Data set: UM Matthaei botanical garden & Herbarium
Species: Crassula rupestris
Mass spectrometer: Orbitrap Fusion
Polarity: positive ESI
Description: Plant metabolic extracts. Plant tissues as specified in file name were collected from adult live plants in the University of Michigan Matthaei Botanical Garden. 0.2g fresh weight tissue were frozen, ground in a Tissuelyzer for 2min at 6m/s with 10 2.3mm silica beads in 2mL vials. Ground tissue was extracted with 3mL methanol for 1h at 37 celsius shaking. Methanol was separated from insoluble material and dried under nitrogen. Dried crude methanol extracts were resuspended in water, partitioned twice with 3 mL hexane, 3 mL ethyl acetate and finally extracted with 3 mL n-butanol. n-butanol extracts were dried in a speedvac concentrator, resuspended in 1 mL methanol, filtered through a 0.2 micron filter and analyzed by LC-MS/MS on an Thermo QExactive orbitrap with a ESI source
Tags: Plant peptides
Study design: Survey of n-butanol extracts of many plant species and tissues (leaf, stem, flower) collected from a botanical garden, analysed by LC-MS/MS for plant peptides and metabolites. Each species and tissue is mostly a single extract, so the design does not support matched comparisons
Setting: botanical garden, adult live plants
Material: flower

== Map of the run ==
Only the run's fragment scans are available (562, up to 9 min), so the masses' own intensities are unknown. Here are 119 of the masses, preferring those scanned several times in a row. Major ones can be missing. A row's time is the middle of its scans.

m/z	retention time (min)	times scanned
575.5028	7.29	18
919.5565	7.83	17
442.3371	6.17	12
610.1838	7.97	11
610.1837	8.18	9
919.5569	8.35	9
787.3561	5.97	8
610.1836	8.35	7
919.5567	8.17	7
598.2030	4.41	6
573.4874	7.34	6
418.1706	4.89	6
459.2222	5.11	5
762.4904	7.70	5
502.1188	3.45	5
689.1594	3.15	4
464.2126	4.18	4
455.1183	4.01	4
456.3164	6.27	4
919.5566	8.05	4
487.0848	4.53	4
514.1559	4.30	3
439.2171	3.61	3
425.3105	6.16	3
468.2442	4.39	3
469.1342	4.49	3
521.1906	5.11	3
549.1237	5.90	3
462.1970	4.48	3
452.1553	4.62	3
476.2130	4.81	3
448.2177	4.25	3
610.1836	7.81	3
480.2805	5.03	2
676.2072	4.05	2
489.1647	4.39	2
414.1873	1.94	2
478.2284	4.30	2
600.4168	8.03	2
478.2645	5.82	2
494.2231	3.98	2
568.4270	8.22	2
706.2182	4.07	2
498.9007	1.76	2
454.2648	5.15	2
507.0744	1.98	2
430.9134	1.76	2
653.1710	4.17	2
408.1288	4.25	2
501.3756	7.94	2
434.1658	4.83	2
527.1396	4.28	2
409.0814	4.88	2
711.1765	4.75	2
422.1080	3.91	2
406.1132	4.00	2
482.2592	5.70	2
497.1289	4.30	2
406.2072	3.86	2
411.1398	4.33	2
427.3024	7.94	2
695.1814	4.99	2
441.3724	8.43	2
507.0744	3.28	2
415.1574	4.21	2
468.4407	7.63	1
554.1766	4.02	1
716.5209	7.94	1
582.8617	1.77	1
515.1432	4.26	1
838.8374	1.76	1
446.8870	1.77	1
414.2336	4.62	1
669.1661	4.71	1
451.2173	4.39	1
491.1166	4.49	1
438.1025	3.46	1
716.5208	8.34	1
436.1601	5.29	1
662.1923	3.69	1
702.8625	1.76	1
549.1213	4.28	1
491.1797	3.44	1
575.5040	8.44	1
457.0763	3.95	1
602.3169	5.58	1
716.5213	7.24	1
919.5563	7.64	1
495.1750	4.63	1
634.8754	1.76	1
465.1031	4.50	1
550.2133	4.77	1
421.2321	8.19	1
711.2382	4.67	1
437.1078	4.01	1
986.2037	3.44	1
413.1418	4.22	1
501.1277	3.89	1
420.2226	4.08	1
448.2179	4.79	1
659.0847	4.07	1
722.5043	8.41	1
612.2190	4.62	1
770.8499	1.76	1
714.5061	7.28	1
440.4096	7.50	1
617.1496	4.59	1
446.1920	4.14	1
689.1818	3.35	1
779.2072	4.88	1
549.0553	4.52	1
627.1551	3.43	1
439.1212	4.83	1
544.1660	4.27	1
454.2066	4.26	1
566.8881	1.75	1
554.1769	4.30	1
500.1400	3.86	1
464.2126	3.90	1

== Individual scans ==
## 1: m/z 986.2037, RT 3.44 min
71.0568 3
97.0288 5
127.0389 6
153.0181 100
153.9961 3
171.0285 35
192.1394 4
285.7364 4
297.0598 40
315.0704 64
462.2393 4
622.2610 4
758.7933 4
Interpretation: Likely O=C(OCC1OC(OC(=O)c2cc(O)c(O)c(O)c2)C(O)C(O)C1O)c1cc(O)c(O)c(O)c1 or a close isomer (C20H20O14, [2M+NH4]+). This ion alone may not settle the call.
Annotated peaks:
- m/z 315.0704 C13H15O9+
- m/z 297.0598 C13H13O8+
- m/z 171.0285 C7H7O5+
- m/z 153.0181 C7H5O4+
- m/z 127.0389 C6H7O3+
- m/z 97.0288 C5H5O2+

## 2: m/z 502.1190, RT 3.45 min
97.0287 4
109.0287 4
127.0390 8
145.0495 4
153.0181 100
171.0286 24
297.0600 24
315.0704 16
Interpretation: Elutes with scan 1, and the two masses fit one molecule, C20H20O14, as [2M+NH4]+ there and [M+NH4]+ here. Going by this scan only: [M+NH4]+, C20H20O14, O=C(OCC1OC(OC(=O)c2cc(O)c(O)c(O)c2)C(O)C(O)C1O)c1cc(O)c(O)c(O)c1, [3,4,5-trihydroxy-6-(3,4,5-trihydroxybenzoyl)oxyoxan-2-yl]methyl 3,4,5-trihydroxybenzoate [level 2] A positional isomer or stereoisomer could give the same spectrum. (Phenylpropanoids and polyketides / Tannins).
Annotated peaks:
- m/z 315.0704 C13H15O9+
- m/z 297.0600 C13H13O8+
- m/z 171.0286 C7H7O5+
- m/z 153.0181 C7H5O4+
- m/z 145.0495 C6H9O4+
- m/z 127.0390 C6H7O3+
- m/z 109.0287 C6H5O2+
- m/z 97.0287 C5H5O2+

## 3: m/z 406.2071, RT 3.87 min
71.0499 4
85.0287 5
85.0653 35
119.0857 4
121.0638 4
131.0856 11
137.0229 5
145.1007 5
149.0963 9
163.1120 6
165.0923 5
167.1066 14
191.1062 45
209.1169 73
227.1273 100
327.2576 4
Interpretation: Level 2: 12:4+3O fatty acyl hexoside | C18H28O9 | [M+NH4]+ | O=C(O)CC1CCC(=O)C1CC=CCCOC1OC(CO)C(O)C(O)C1O Regioisomers cannot be ruled out by MS2. Belongs to Lipids and lipid-like molecules / Fatty Acyls.
Annotated peaks:
- m/z 227.1273 C12H19O4+
- m/z 209.1169 C12H17O3+
- m/z 191.1062 C12H15O2+
- m/z 167.1066 C10H15O2+
- m/z 163.1120 C11H15O+
- m/z 149.0963 C10H13O+
- m/z 145.1007 C11H13+
- m/z 131.0856 C10H11+
- m/z 85.0653 C5H9O+
- m/z 85.0287 C4H5O2+
- m/z 71.0499 C4H7O+

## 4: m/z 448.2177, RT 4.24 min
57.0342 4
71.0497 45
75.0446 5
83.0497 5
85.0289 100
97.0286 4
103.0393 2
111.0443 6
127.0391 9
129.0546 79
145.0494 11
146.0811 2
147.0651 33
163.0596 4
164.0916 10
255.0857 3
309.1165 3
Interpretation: [M+NH4]+ of C20H30O10; a weak lead is CC1OC(OC2C(O)C(CO)OC(OCCc3ccccc3)C2O)C(O)C(O)C1O or something close to it. Likely class: Organooxygen compounds.
Annotated peaks:
- m/z 164.0916 C6H14NO4+
- m/z 147.0651 C6H11O4+
- m/z 145.0494 C6H9O4+
- m/z 129.0546 C6H9O3+
- m/z 127.0391 C6H7O3+
- m/z 111.0443 C6H7O2+
- m/z 97.0286 C5H5O2+
- m/z 85.0289 C4H5O2+
- m/z 83.0497 C5H7O+
- m/z 75.0446 C3H7O2+
- m/z 71.0497 C4H7O+
- m/z 57.0342 C3H5O+

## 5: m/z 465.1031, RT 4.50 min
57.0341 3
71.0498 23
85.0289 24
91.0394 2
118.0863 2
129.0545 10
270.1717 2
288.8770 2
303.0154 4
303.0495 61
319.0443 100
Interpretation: Myricitrin, C21H20O12, [M+H]+, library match (level 2). SMILES CC1OC(Oc2c(-c3cc(O)c(O)c(O)c3)oc3cc(O)cc(O)c3c2=O)C(O)C(O)C1O Isomers are not excluded. Belongs to Phenylpropanoids and polyketides / Flavonoids.
Annotated peaks:
- m/z 319.0443 C15H11O8+
- m/z 303.0495 C15H11O7+
- m/z 129.0545 C6H9O3+
- m/z 85.0289 C4H5O2+
- m/z 71.0498 C4H7O+
- m/z 57.0341 C3H5O+

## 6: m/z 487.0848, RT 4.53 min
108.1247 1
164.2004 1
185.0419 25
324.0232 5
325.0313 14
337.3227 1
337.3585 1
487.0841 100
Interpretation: Comes out with scan 5, and together they fit one molecule, C21H20O12, as [M+H]+ there and [M+Na]+ here. Going by this scan only: [M+Na]+ of C21H20O12; a weak lead is Hyperoside, O=c1c(OC2OC(CO)C(O)C(O)C2O)c(-c2ccc(O)c(O)c2)oc2cc(O)cc(O)c12 or something close to it. Likely class: Flavonoids.
Annotated peaks:
- m/z 487.0841 C21H20NaO12+ (precursor)
- m/z 325.0313 C15H10NaO7+
- m/z 324.0232 C15H9NaO7+•
- m/z 185.0419 C6H10NaO5+

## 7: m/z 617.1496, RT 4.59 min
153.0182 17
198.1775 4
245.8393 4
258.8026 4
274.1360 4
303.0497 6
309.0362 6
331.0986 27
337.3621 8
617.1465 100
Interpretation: [M+Na]+ of C27H30O15; a weak lead is kaempferol-3-O-rutinoside, CC1OC(OCC2OC(Oc3c(-c4ccc(O)cc4)oc4cc(O)cc(O)c4c3=O)C(O)C(O)C2O)C(O)C(O)C1O or something close to it.
Annotated peaks:
- m/z 617.1465 C27H30NaO15+ (precursor)
- m/z 331.0986 C12H20NaO9+
- m/z 309.0362 C15H10NaO6+
- m/z 303.0497 C15H11O7+
- m/z 274.1360 C20H18O+•
- m/z 153.0182 C7H5O4+
Ranked candidates for C27H30O15 [M+Na]+:
- kaempferol-3-O-rutinoside, CC1OC(OCC2OC(Oc3c(-c4ccc(O)cc4)oc4cc(O)cc(O)c4c3=O)C(O)C(O)C2O)C(O)C(O)C1O (0.49)
- other (0.51)

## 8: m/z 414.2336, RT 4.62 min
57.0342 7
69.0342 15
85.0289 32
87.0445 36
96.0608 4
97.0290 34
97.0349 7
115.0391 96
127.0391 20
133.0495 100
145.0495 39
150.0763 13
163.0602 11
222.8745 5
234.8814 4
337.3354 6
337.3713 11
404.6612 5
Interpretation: [M+NH4]+ of C17H32O10; a weak lead is hexyl 6-O-pentopyranosylhexopyranoside, CCCCCCOC1OC(COC2OCC(O)C(O)C2O)C(O)C(O)C1O or something close to it. Likely class: Fatty Acyls.
Annotated peaks:
- m/z 163.0602 C6H11O5+
- m/z 150.0763 C5H12NO4+
- m/z 145.0495 C6H9O4+
- m/z 133.0495 C5H9O4+
- m/z 127.0391 C6H7O3+
- m/z 115.0391 C5H7O3+
- m/z 97.0290 C5H5O2+
- m/z 87.0445 C4H7O2+
- m/z 85.0289 C4H5O2+
- m/z 69.0342 C4H5O+
- m/z 57.0342 C3H5O+

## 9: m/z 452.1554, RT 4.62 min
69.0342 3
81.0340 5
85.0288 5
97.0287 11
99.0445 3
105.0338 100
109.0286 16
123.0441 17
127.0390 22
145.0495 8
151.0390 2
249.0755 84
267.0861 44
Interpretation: [M+NH4]+ of C21H22O10; a weak lead is COc1cc(C(=O)O)ccc1OC1OC(COC(=O)c2ccccc2)C(O)C(O)C1O or something close to it.
Annotated peaks:
- m/z 267.0861 C13H15O6+
- m/z 249.0755 C13H13O5+
- m/z 145.0495 C6H9O4+
- m/z 127.0390 C6H7O3+
- m/z 123.0441 C7H7O2+
- m/z 109.0286 C6H5O2+
- m/z 105.0338 C7H5O+
- m/z 97.0287 C5H5O2+
- m/z 85.0288 C4H5O2+
- m/z 81.0340 C5H5O+
Ranked candidates for C21H22O10 [M+NH4]+:
- COc1cc(C(=O)O)ccc1OC1OC(COC(=O)c2ccccc2)C(O)C(O)C1O (0.28)
- COc1ccc(OC2OC(COC(=O)c3ccccc3)C(O)C(O)C2O)c(C(=O)O)c1 (0.04)
- other (0.68)

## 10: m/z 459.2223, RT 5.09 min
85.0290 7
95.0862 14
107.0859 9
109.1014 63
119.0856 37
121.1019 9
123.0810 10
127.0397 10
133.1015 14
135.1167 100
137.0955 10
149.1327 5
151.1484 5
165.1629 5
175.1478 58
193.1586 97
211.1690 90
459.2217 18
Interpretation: [M+H]+ of C22H34O10; a weak lead is CC1=CC(=O)CC(C)(C)C1CCC(C)OC1OC(COC(=O)CC(=O)O)C(O)C(O)C1O or something close to it. Likely class: Fatty Acyls.
Annotated peaks:
- m/z 459.2217 C22H35O10+ (precursor)
- m/z 211.1690 C13H23O2+
- m/z 193.1586 C13H21O+
- m/z 175.1478 C13H19+
- m/z 165.1629 C12H21+
- m/z 151.1484 C11H19+
- m/z 149.1327 C11H17+
- m/z 137.0955 C9H13O+
- m/z 135.1167 C10H15+
- m/z 133.1015 C10H13+
- m/z 127.0397 C6H7O3+
- m/z 123.0810 C8H11O+
- m/z 121.1019 C9H13+
- m/z 119.0856 C9H11+
- m/z 109.1014 C8H13+
- m/z 107.0859 C8H11+
- m/z 95.0862 C7H11+
- m/z 85.0290 C4H5O2+

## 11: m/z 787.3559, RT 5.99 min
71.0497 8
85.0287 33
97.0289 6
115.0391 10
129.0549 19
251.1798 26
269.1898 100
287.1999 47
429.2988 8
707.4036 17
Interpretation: C38H59O15S+; most likely C38H58O15S as [M+H]+. No structure assigned. Likely class: Steroids and steroid derivatives.
Annotated peaks:
- m/z 707.4036 C38H59O12+
- m/z 429.2988 C27H41O4+
- m/z 287.1999 C19H27O2+
- m/z 269.1898 C19H25O+
- m/z 251.1798 C19H23+
- m/z 129.0549 C6H9O3+
- m/z 115.0391 C5H7O3+
- m/z 97.0289 C5H5O2+
- m/z 85.0287 C4H5O2+
- m/z 71.0497 C4H7O+
Ranked candidates for C38H58O15S [M+H]+:
- C=C1CCC2(OC1)OC1CC3C4CC=C5CC(O)CC(OC6OCC(OS(=O)(=O)O)C(O)C6OC6OC(C)C(O)C(O)C6O)C5(C)C4CCC3(C)C1C2C (0.43)
- C=C1COC2(CC1O)OC1CC3C4CC=C5CC(O)CC(OC6OCC(S(=O)(=O)O)C(O)C6OC6OC(C)C(O)C(O)C6O)C5(C)C4CCC3(C)C1C2C (0.03)
- other (0.54)

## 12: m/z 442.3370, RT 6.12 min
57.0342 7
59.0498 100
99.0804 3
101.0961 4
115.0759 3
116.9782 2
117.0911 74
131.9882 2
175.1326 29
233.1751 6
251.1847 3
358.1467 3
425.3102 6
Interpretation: Likely PPG (7), CC(O)COC(C)COC(C)COC(C)COC(C)COC(C)COC(C)CO (C21H44O8, [M+NH4]+). Likely class: Organooxygen compounds.
Annotated peaks:
- m/z 425.3102 C21H45O8+
- m/z 233.1751 C12H25O4+
- m/z 175.1326 C9H19O3+
- m/z 117.0911 C6H13O2+
- m/z 101.0961 C6H13O+
- m/z 59.0498 C3H7O+
- m/z 57.0342 C3H5O+
Ranked candidates for C21H44O8 [M+NH4]+:
- PPG (7), CC(O)COC(C)COC(C)COC(C)COC(C)COC(C)COC(C)CO (0.86)
- CC(O)COCC(C)OCC(C)OCC(C)OCC(C)OCC(C)OCC(C)O (0.03)
- other (0.11)

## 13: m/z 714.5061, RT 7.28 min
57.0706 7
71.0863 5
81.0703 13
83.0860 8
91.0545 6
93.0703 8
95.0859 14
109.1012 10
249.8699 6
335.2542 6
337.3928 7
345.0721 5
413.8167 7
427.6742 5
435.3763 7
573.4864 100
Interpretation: [M+H]+ of PE 34:3, C39H72NO8P (rule-based lipid annotation).
Annotated peaks:
- m/z 573.4864 C37H65O4+
- m/z 345.0721 C14H18O8P+
- m/z 109.1012 C8H13+
- m/z 95.0859 C7H11+
- m/z 93.0703 C7H9+
- m/z 91.0545 C7H7+
- m/z 83.0860 C6H11+
- m/z 81.0703 C6H9+
- m/z 71.0863 C5H11+
- m/z 57.0706 C4H9+

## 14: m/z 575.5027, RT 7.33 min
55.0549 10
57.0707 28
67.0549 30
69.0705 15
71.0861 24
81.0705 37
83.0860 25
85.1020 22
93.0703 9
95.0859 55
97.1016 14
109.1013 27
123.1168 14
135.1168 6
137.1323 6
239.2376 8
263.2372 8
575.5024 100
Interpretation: C37H67O4+; most likely C37H68O5 as [M+H-H2O]+. No structure assigned. Likely class: Glycerolipids.
Annotated peaks:
- m/z 575.5024 C37H67O4+ (precursor)
- m/z 263.2372 C18H31O+
- m/z 239.2376 C16H31O+
- m/z 137.1323 C10H17+
- m/z 135.1168 C10H15+
- m/z 123.1168 C9H15+
- m/z 109.1013 C8H13+
- m/z 97.1016 C7H13+
- m/z 95.0859 C7H11+
- m/z 93.0703 C7H9+
- m/z 85.1020 C6H13+
- m/z 83.0860 C6H11+
- m/z 81.0705 C6H9+
- m/z 71.0861 C5H11+
- m/z 69.0705 C5H9+
- m/z 67.0549 C5H7+
- m/z 57.0707 C4H9+
- m/z 55.0549 C4H7+

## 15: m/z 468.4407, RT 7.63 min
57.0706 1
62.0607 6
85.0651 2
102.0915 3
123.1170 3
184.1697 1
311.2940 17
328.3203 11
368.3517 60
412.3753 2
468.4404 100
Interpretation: Likely CCCCCCCCCCCCCCCCCC(=O)OCCN1C(C)(C)CC(O)CC1(C)C or a close isomer (C29H57NO3, [M+H]+). Likely class: Fatty Acyls.
Annotated peaks:
- m/z 468.4404 C29H58NO3+ (precursor)
- m/z 368.3517 C23H46NO2+
- m/z 328.3203 C20H42NO2+
- m/z 311.2940 C20H39O2+
- m/z 123.1170 C9H15+
- m/z 102.0915 C5H12NO+
- m/z 62.0607 C2H8NO+

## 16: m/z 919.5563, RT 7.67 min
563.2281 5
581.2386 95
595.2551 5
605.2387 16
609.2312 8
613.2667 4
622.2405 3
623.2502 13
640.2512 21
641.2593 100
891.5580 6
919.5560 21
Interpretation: C55H75N4O8+; most likely C55H74N4O8 as [M+H]+. No structure assigned. Likely class: Tetrapyrroles and derivatives.
Annotated peaks:
- m/z 919.5560 C55H75N4O8+ (precursor)
- m/z 641.2593 C35H37N4O8+
- m/z 640.2512 C35H36N4O8+•
- m/z 623.2502 C35H35N4O7+
- m/z 613.2667 C34H37N4O7+
- m/z 609.2312 C34H33N4O7+
- m/z 605.2387 C35H33N4O6+
- m/z 595.2551 C34H35N4O6+
- m/z 581.2386 C33H33N4O6+
- m/z 563.2281 C33H31N4O5+
Ranked candidates for C55H74N4O8 [M+H]+:
- CCC1=C(C=O)c2cc3[nH]c(cc4nc(c5c6[nH]c(cc1n2)c(C)c6C(=O)C5C(=O)OC)C(CCC(=O)OCC=C(C)CCCC(C)CCCC(C)CCCC(C)C)C4C)c(C)c3C(O)CO (in silico) (0.12)
- CCC1=C(C)C2=CC3=NC(=C(C)C3=C(C)O)C=C3NC(=C4C5=NC(=CC1=N2)C(C)=C5C(=O)OC4(O)C(=O)OC)C(CCC(=O)OCC=C(C)CCCC(C)CCCC(C)CCCC(C)C)C3C (0.06)
- other (0.82)

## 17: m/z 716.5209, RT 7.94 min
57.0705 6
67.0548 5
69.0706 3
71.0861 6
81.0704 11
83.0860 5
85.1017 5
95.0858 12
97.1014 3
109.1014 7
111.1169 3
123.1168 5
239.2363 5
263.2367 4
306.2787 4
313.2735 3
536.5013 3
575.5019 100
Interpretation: [M+H]+ of PE 34:2, C39H74NO8P (rule-based lipid annotation).
Annotated peaks:
- m/z 575.5019 C37H67O4+
- m/z 239.2363 C16H31O+
- m/z 123.1168 C9H15+
- m/z 109.1014 C8H13+
- m/z 95.0858 C7H11+
- m/z 85.1017 C6H13+
- m/z 83.0860 C6H11+
- m/z 81.0704 C6H9+
- m/z 71.0861 C5H11+
- m/z 67.0548 C5H7+
- m/z 57.0705 C4H9+

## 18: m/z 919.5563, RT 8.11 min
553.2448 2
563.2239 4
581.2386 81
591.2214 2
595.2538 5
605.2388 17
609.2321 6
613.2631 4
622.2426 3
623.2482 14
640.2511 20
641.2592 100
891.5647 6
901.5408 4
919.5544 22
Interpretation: C55H75N4O8+; most likely C55H74N4O8 as [M+H]+. No structure assigned. Likely class: Tetrapyrroles and derivatives.
Annotated peaks:
- m/z 919.5544 C55H75N4O8+ (precursor)
- m/z 891.5647 C54H75N4O7+
- m/z 641.2592 C35H37N4O8+
- m/z 640.2511 C35H36N4O8+•
- m/z 623.2482 C35H35N4O7+
- m/z 613.2631 C34H37N4O7+
- m/z 609.2321 C34H33N4O7+
- m/z 605.2388 C35H33N4O6+
- m/z 595.2538 C34H35N4O6+
- m/z 581.2386 C33H33N4O6+
Ranked candidates for C55H74N4O8 [M+H]+:
- CCC1=C(C=O)c2cc3[nH]c(cc4nc(c5c6[nH]c(cc1n2)c(C)c6C(=O)C5C(=O)OC)C(CCC(=O)OCC=C(C)CCCC(C)CCCC(C)CCCC(C)C)C4C)c(C)c3C(O)CO (in silico) (0.12)
- CCC1=C(C)C2=CC3=NC(=C(C)C3=C(C)O)C=C3NC(=C4C5=NC(=CC1=N2)C(C)=C5C(=O)OC4(O)C(=O)OC)C(CCC(=O)OCC=C(C)CCCC(C)CCCC(C)CCCC(C)C)C3C (0.06)
- other (0.82)

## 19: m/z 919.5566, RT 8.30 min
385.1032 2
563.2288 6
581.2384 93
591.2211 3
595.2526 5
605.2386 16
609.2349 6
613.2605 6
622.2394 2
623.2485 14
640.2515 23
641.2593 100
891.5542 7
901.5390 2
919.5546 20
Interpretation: C55H75N4O8+; most likely C55H74N4O8 as [M+H]+. No structure assigned. Likely class: Tetrapyrroles and derivatives.
Annotated peaks:
- m/z 919.5546 C55H75N4O8+ (precursor)
- m/z 641.2593 C35H37N4O8+
- m/z 640.2515 C35H36N4O8+•
- m/z 623.2485 C35H35N4O7+
- m/z 609.2349 C34H33N4O7+
- m/z 605.2386 C35H33N4O6+
- m/z 595.2526 C34H35N4O6+
- m/z 581.2384 C33H33N4O6+
- m/z 563.2288 C33H31N4O5+
Ranked candidates for C55H74N4O8 [M+H]+:
- CCC1=C(C=O)c2cc3[nH]c(cc4nc(c5c6[nH]c(cc1n2)c(C)c6C(=O)C5C(=O)OC)C(CCC(=O)OCC=C(C)CCCC(C)CCCC(C)CCCC(C)C)C4C)c(C)c3C(O)CO (in silico) (0.12)
- CCC1=C(C)C2=CC3=NC(=C(C)C3=C(C)O)C=C3NC(=C4C5=NC(=CC1=N2)C(C)=C5C(=O)OC4(O)C(=O)OC)C(CCC(=O)OCC=C(C)CCCC(C)CCCC(C)CCCC(C)C)C3C (0.06)
- other (0.82)

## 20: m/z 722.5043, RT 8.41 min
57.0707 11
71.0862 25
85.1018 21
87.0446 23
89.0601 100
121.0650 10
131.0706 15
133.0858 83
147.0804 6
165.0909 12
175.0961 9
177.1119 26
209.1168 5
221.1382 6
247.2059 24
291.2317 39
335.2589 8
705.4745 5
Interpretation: [M+NH4]+ of C37H68O12; a weak lead is CCCCCCCCCc1ccc(OCCOCCOCCOCCOCCOCCOCCOCCOCCOCCOCCO)cc1 or something close to it. Likely class: Phenol ethers.
Annotated peaks:
- m/z 335.2589 C21H35O3+
- m/z 291.2317 C19H31O2+
- m/z 247.2059 C17H27O+
- m/z 221.1382 C10H21O5+
- m/z 209.1168 C12H17O3+
- m/z 177.1119 C8H17O4+
- m/z 175.0961 C8H15O4+
- m/z 165.0909 C10H13O2+
- m/z 147.0804 C10H11O+
- m/z 133.0858 C6H13O3+
- m/z 131.0706 C6H11O3+
- m/z 121.0650 C8H9O+
- m/z 89.0601 C4H9O2+
- m/z 87.0446 C4H7O2+
- m/z 85.1018 C6H13+
- m/z 71.0862 C5H11+
- m/z 57.0707 C4H9+
Ranked candidates for C37H68O12 [M+NH4]+:
- CCCCCCCCCc1ccc(OCCOCCOCCOCCOCCOCCOCCOCCOCCOCCOCCO)cc1 (0.37)
- CCCCCCC(C)(C)c1ccc(OCCOCCOCCOCCOCCOCCOCCOCCOCCOCCOCCO)cc1 (0.11)
- CCC(C)CCC(CC)c1ccc(OCCOCCOCCOCCOCCOCCOCCOCCOCCOCCOCCO)cc1 (0.06)
- other (0.46)

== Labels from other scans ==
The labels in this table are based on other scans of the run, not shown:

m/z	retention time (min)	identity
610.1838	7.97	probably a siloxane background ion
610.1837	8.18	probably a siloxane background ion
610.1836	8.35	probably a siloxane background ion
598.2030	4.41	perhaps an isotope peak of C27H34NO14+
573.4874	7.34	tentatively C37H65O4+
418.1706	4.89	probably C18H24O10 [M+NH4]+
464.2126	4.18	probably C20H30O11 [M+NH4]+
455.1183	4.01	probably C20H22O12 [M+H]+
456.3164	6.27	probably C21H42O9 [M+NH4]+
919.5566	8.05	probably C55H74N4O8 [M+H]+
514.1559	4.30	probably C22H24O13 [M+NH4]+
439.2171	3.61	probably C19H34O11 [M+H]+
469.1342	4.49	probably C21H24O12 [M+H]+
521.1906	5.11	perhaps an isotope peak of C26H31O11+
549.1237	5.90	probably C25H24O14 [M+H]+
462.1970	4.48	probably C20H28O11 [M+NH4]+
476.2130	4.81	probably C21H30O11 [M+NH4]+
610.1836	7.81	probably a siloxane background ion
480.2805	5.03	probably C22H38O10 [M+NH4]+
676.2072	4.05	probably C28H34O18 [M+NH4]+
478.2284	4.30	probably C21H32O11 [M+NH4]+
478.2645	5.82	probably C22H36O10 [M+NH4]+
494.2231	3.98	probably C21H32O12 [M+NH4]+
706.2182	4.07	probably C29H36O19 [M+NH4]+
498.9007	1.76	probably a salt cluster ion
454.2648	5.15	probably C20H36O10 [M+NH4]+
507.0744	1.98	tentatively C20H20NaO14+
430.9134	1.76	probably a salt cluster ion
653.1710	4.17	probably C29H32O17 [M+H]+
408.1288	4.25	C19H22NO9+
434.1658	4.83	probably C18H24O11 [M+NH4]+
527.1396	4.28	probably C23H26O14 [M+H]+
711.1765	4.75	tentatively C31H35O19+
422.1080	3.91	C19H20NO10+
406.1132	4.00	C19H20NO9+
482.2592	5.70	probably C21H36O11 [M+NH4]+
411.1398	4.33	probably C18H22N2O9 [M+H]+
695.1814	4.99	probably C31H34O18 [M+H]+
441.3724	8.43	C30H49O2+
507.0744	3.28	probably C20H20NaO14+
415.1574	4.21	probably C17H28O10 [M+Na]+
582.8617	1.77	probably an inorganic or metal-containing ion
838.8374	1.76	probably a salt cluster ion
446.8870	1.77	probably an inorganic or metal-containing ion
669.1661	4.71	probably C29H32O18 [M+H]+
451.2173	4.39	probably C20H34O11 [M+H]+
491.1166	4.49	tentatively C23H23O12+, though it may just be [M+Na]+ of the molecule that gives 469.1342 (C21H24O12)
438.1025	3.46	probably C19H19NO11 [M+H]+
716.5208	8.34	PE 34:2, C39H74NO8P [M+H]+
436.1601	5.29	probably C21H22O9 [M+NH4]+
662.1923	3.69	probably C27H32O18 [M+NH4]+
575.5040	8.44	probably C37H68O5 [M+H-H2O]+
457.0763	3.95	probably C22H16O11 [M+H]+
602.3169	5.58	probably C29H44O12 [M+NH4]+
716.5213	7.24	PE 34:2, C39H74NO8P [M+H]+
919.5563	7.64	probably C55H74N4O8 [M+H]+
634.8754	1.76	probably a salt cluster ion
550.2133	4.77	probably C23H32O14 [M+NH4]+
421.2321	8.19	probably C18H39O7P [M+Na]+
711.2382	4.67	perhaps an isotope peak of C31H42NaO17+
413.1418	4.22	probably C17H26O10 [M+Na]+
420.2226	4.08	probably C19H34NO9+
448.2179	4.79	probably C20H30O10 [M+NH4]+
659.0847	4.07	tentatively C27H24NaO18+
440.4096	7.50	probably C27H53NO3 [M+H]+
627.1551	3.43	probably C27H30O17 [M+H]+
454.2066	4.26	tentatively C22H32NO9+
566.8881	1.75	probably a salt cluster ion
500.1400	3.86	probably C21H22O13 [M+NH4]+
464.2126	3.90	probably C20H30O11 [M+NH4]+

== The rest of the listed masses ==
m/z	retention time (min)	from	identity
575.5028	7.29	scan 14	probably C37H68O5 [M+H-H2O]+
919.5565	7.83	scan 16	probably C55H74N4O8 [M+H]+
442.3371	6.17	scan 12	likely PPG (7), C21H44O8 [M+NH4]+, usually a lab contaminant
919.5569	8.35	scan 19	probably C55H74N4O8 [M+H]+
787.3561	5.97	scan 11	probably C38H58O15S [M+H]+
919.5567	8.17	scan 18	probably C55H74N4O8 [M+H]+
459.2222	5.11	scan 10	tentatively CC1=CC(=O)CC(C)(C)C1CCC(C)OC1OC(COC(=O)CC(=O)O)C(O)C(O)C1O or an isomer, C22H34O10 [M+H]+
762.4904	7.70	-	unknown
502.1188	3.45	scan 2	putatively [3,4,5-trihydroxy-6-(3,4,5-trihydroxybenzoyl)oxyoxan-2-yl]methyl 3,4,5-trihydroxybenzoate or an isomer, C20H20O14 [M+NH4]+
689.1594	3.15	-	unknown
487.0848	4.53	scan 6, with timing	tentatively Hyperoside or an isomer, C21H20O12 [M+Na]+, though it may just be [M+Na]+ of the molecule that gives 465.1031 (putatively Myricitrin or an isomer)
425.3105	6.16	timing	probably [M+H]+ of the molecule that gives 442.3371 (likely PPG (7)), usually a lab contaminant
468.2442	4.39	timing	probably [M+NH4]+ of the molecule that gives 451.2173 (C20H34O11)
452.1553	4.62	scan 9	tentatively COc1cc(C(=O)O)ccc1OC1OC(COC(=O)c2ccccc2)C(O)C(O)C1O or an isomer, C21H22O10 [M+NH4]+
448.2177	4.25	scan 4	tentatively CC1OC(OC2C(O)C(CO)OC(OCCc3ccccc3)C2O)C(O)C(O)C1O or an isomer, C20H30O10 [M+NH4]+
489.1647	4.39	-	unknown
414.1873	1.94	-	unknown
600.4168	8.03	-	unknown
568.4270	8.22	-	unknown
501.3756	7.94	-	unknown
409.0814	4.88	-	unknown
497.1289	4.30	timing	probably [M+H]+ of the molecule that gives 514.1559 (C22H24O13)
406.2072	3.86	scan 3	putatively 12:4+3O fatty acyl hexoside or an isomer, C18H28O9 [M+NH4]+
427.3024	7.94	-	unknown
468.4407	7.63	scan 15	likely CCCCCCCCCCCCCCCCCC(=O)OCCN1C(C)(C)CC(O)CC1(C)C or an isomer, C29H57NO3 [M+H]+, usually a lab contaminant
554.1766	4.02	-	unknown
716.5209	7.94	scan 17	PE 34:2, C39H74NO8P [M+H]+
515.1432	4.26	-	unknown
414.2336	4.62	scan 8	tentatively hexyl 6-O-pentopyranosylhexopyranoside or an isomer, C17H32O10 [M+NH4]+
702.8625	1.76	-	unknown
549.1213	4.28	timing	probably [M+Na]+ of the molecule that gives 527.1396 (C23H26O14)
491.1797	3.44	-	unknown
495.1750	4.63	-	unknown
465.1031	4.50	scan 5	putatively Myricitrin or an isomer, C21H20O12 [M+H]+
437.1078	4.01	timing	probably [M+H-H2O]+ of the molecule that gives 455.1183 (C20H22O12)
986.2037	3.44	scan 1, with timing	likely O=C(OCC1OC(OC(=O)c2cc(O)c(O)c(O)c2)C(O)C(O)C1O)c1cc(O)c(O)c(O)c1 or an isomer, C20H20O14 [2M+NH4]+, though it may just be [2M+NH4]+ of the molecule that gives 502.1188 (C20H20O14)
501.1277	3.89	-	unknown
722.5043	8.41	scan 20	tentatively CCCCCCCCCc1ccc(OCCOCCOCCOCCOCCOCCOCCOCCOCCOCCOCCO)cc1 or an isomer, C37H68O12 [M+NH4]+, usually a lab contaminant
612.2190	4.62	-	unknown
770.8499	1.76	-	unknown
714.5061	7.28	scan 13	PE 34:3, C39H72NO8P [M+H]+
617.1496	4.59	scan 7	tentatively kaempferol-3-O-rutinoside or an isomer, C27H30O15 [M+Na]+
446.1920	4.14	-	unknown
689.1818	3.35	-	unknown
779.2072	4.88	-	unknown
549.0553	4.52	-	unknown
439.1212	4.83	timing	probably [M+Na]+ of the molecule that gives 434.1658 (C18H24O11)
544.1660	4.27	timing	probably [M+NH4]+ of the molecule that gives 527.1396 (C23H26O14)
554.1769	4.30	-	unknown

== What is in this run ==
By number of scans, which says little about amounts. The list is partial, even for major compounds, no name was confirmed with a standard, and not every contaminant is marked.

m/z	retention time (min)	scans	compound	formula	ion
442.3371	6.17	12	likely PPG (7), usually a lab contaminant	C21H44O8	[M+NH4]+
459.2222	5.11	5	tentatively CC1=CC(=O)CC(C)(C)C1CCC(C)OC1OC(COC(=O)CC(=O)O)C(O)C(O)C1O or an isomer	C22H34O10	[M+H]+
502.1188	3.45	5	putatively [3,4,5-trihydroxy-6-(3,4,5-trihydroxybenzoyl)oxyoxan-2-yl]methyl 3,4,5-trihydroxybenzoate or an isomer	C20H20O14	[M+NH4]+
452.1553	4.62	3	tentatively COc1cc(C(=O)O)ccc1OC1OC(COC(=O)c2ccccc2)C(O)C(O)C1O or an isomer	C21H22O10	[M+NH4]+
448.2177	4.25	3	tentatively CC1OC(OC2C(O)C(CO)OC(OCCc3ccccc3)C2O)C(O)C(O)C1O or an isomer	C20H30O10	[M+NH4]+
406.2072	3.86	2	putatively 12:4+3O fatty acyl hexoside or an isomer	C18H28O9	[M+NH4]+
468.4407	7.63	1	likely CCCCCCCCCCCCCCCCCC(=O)OCCN1C(C)(C)CC(O)CC1(C)C or an isomer, usually a lab contaminant	C29H57NO3	[M+H]+
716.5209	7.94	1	PE 34:2	C39H74NO8P	[M+H]+
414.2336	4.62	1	tentatively hexyl 6-O-pentopyranosylhexopyranoside or an isomer	C17H32O10	[M+NH4]+
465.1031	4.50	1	putatively Myricitrin or an isomer	C21H20O12	[M+H]+
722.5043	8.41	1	tentatively CCCCCCCCCc1ccc(OCCOCCOCCOCCOCCOCCOCCOCCOCCOCCOCCO)cc1 or an isomer, usually a lab contaminant	C37H68O12	[M+NH4]+
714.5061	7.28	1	PE 34:3	C39H72NO8P	[M+H]+
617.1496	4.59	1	tentatively kaempferol-3-O-rutinoside or an isomer	C27H30O15	[M+Na]+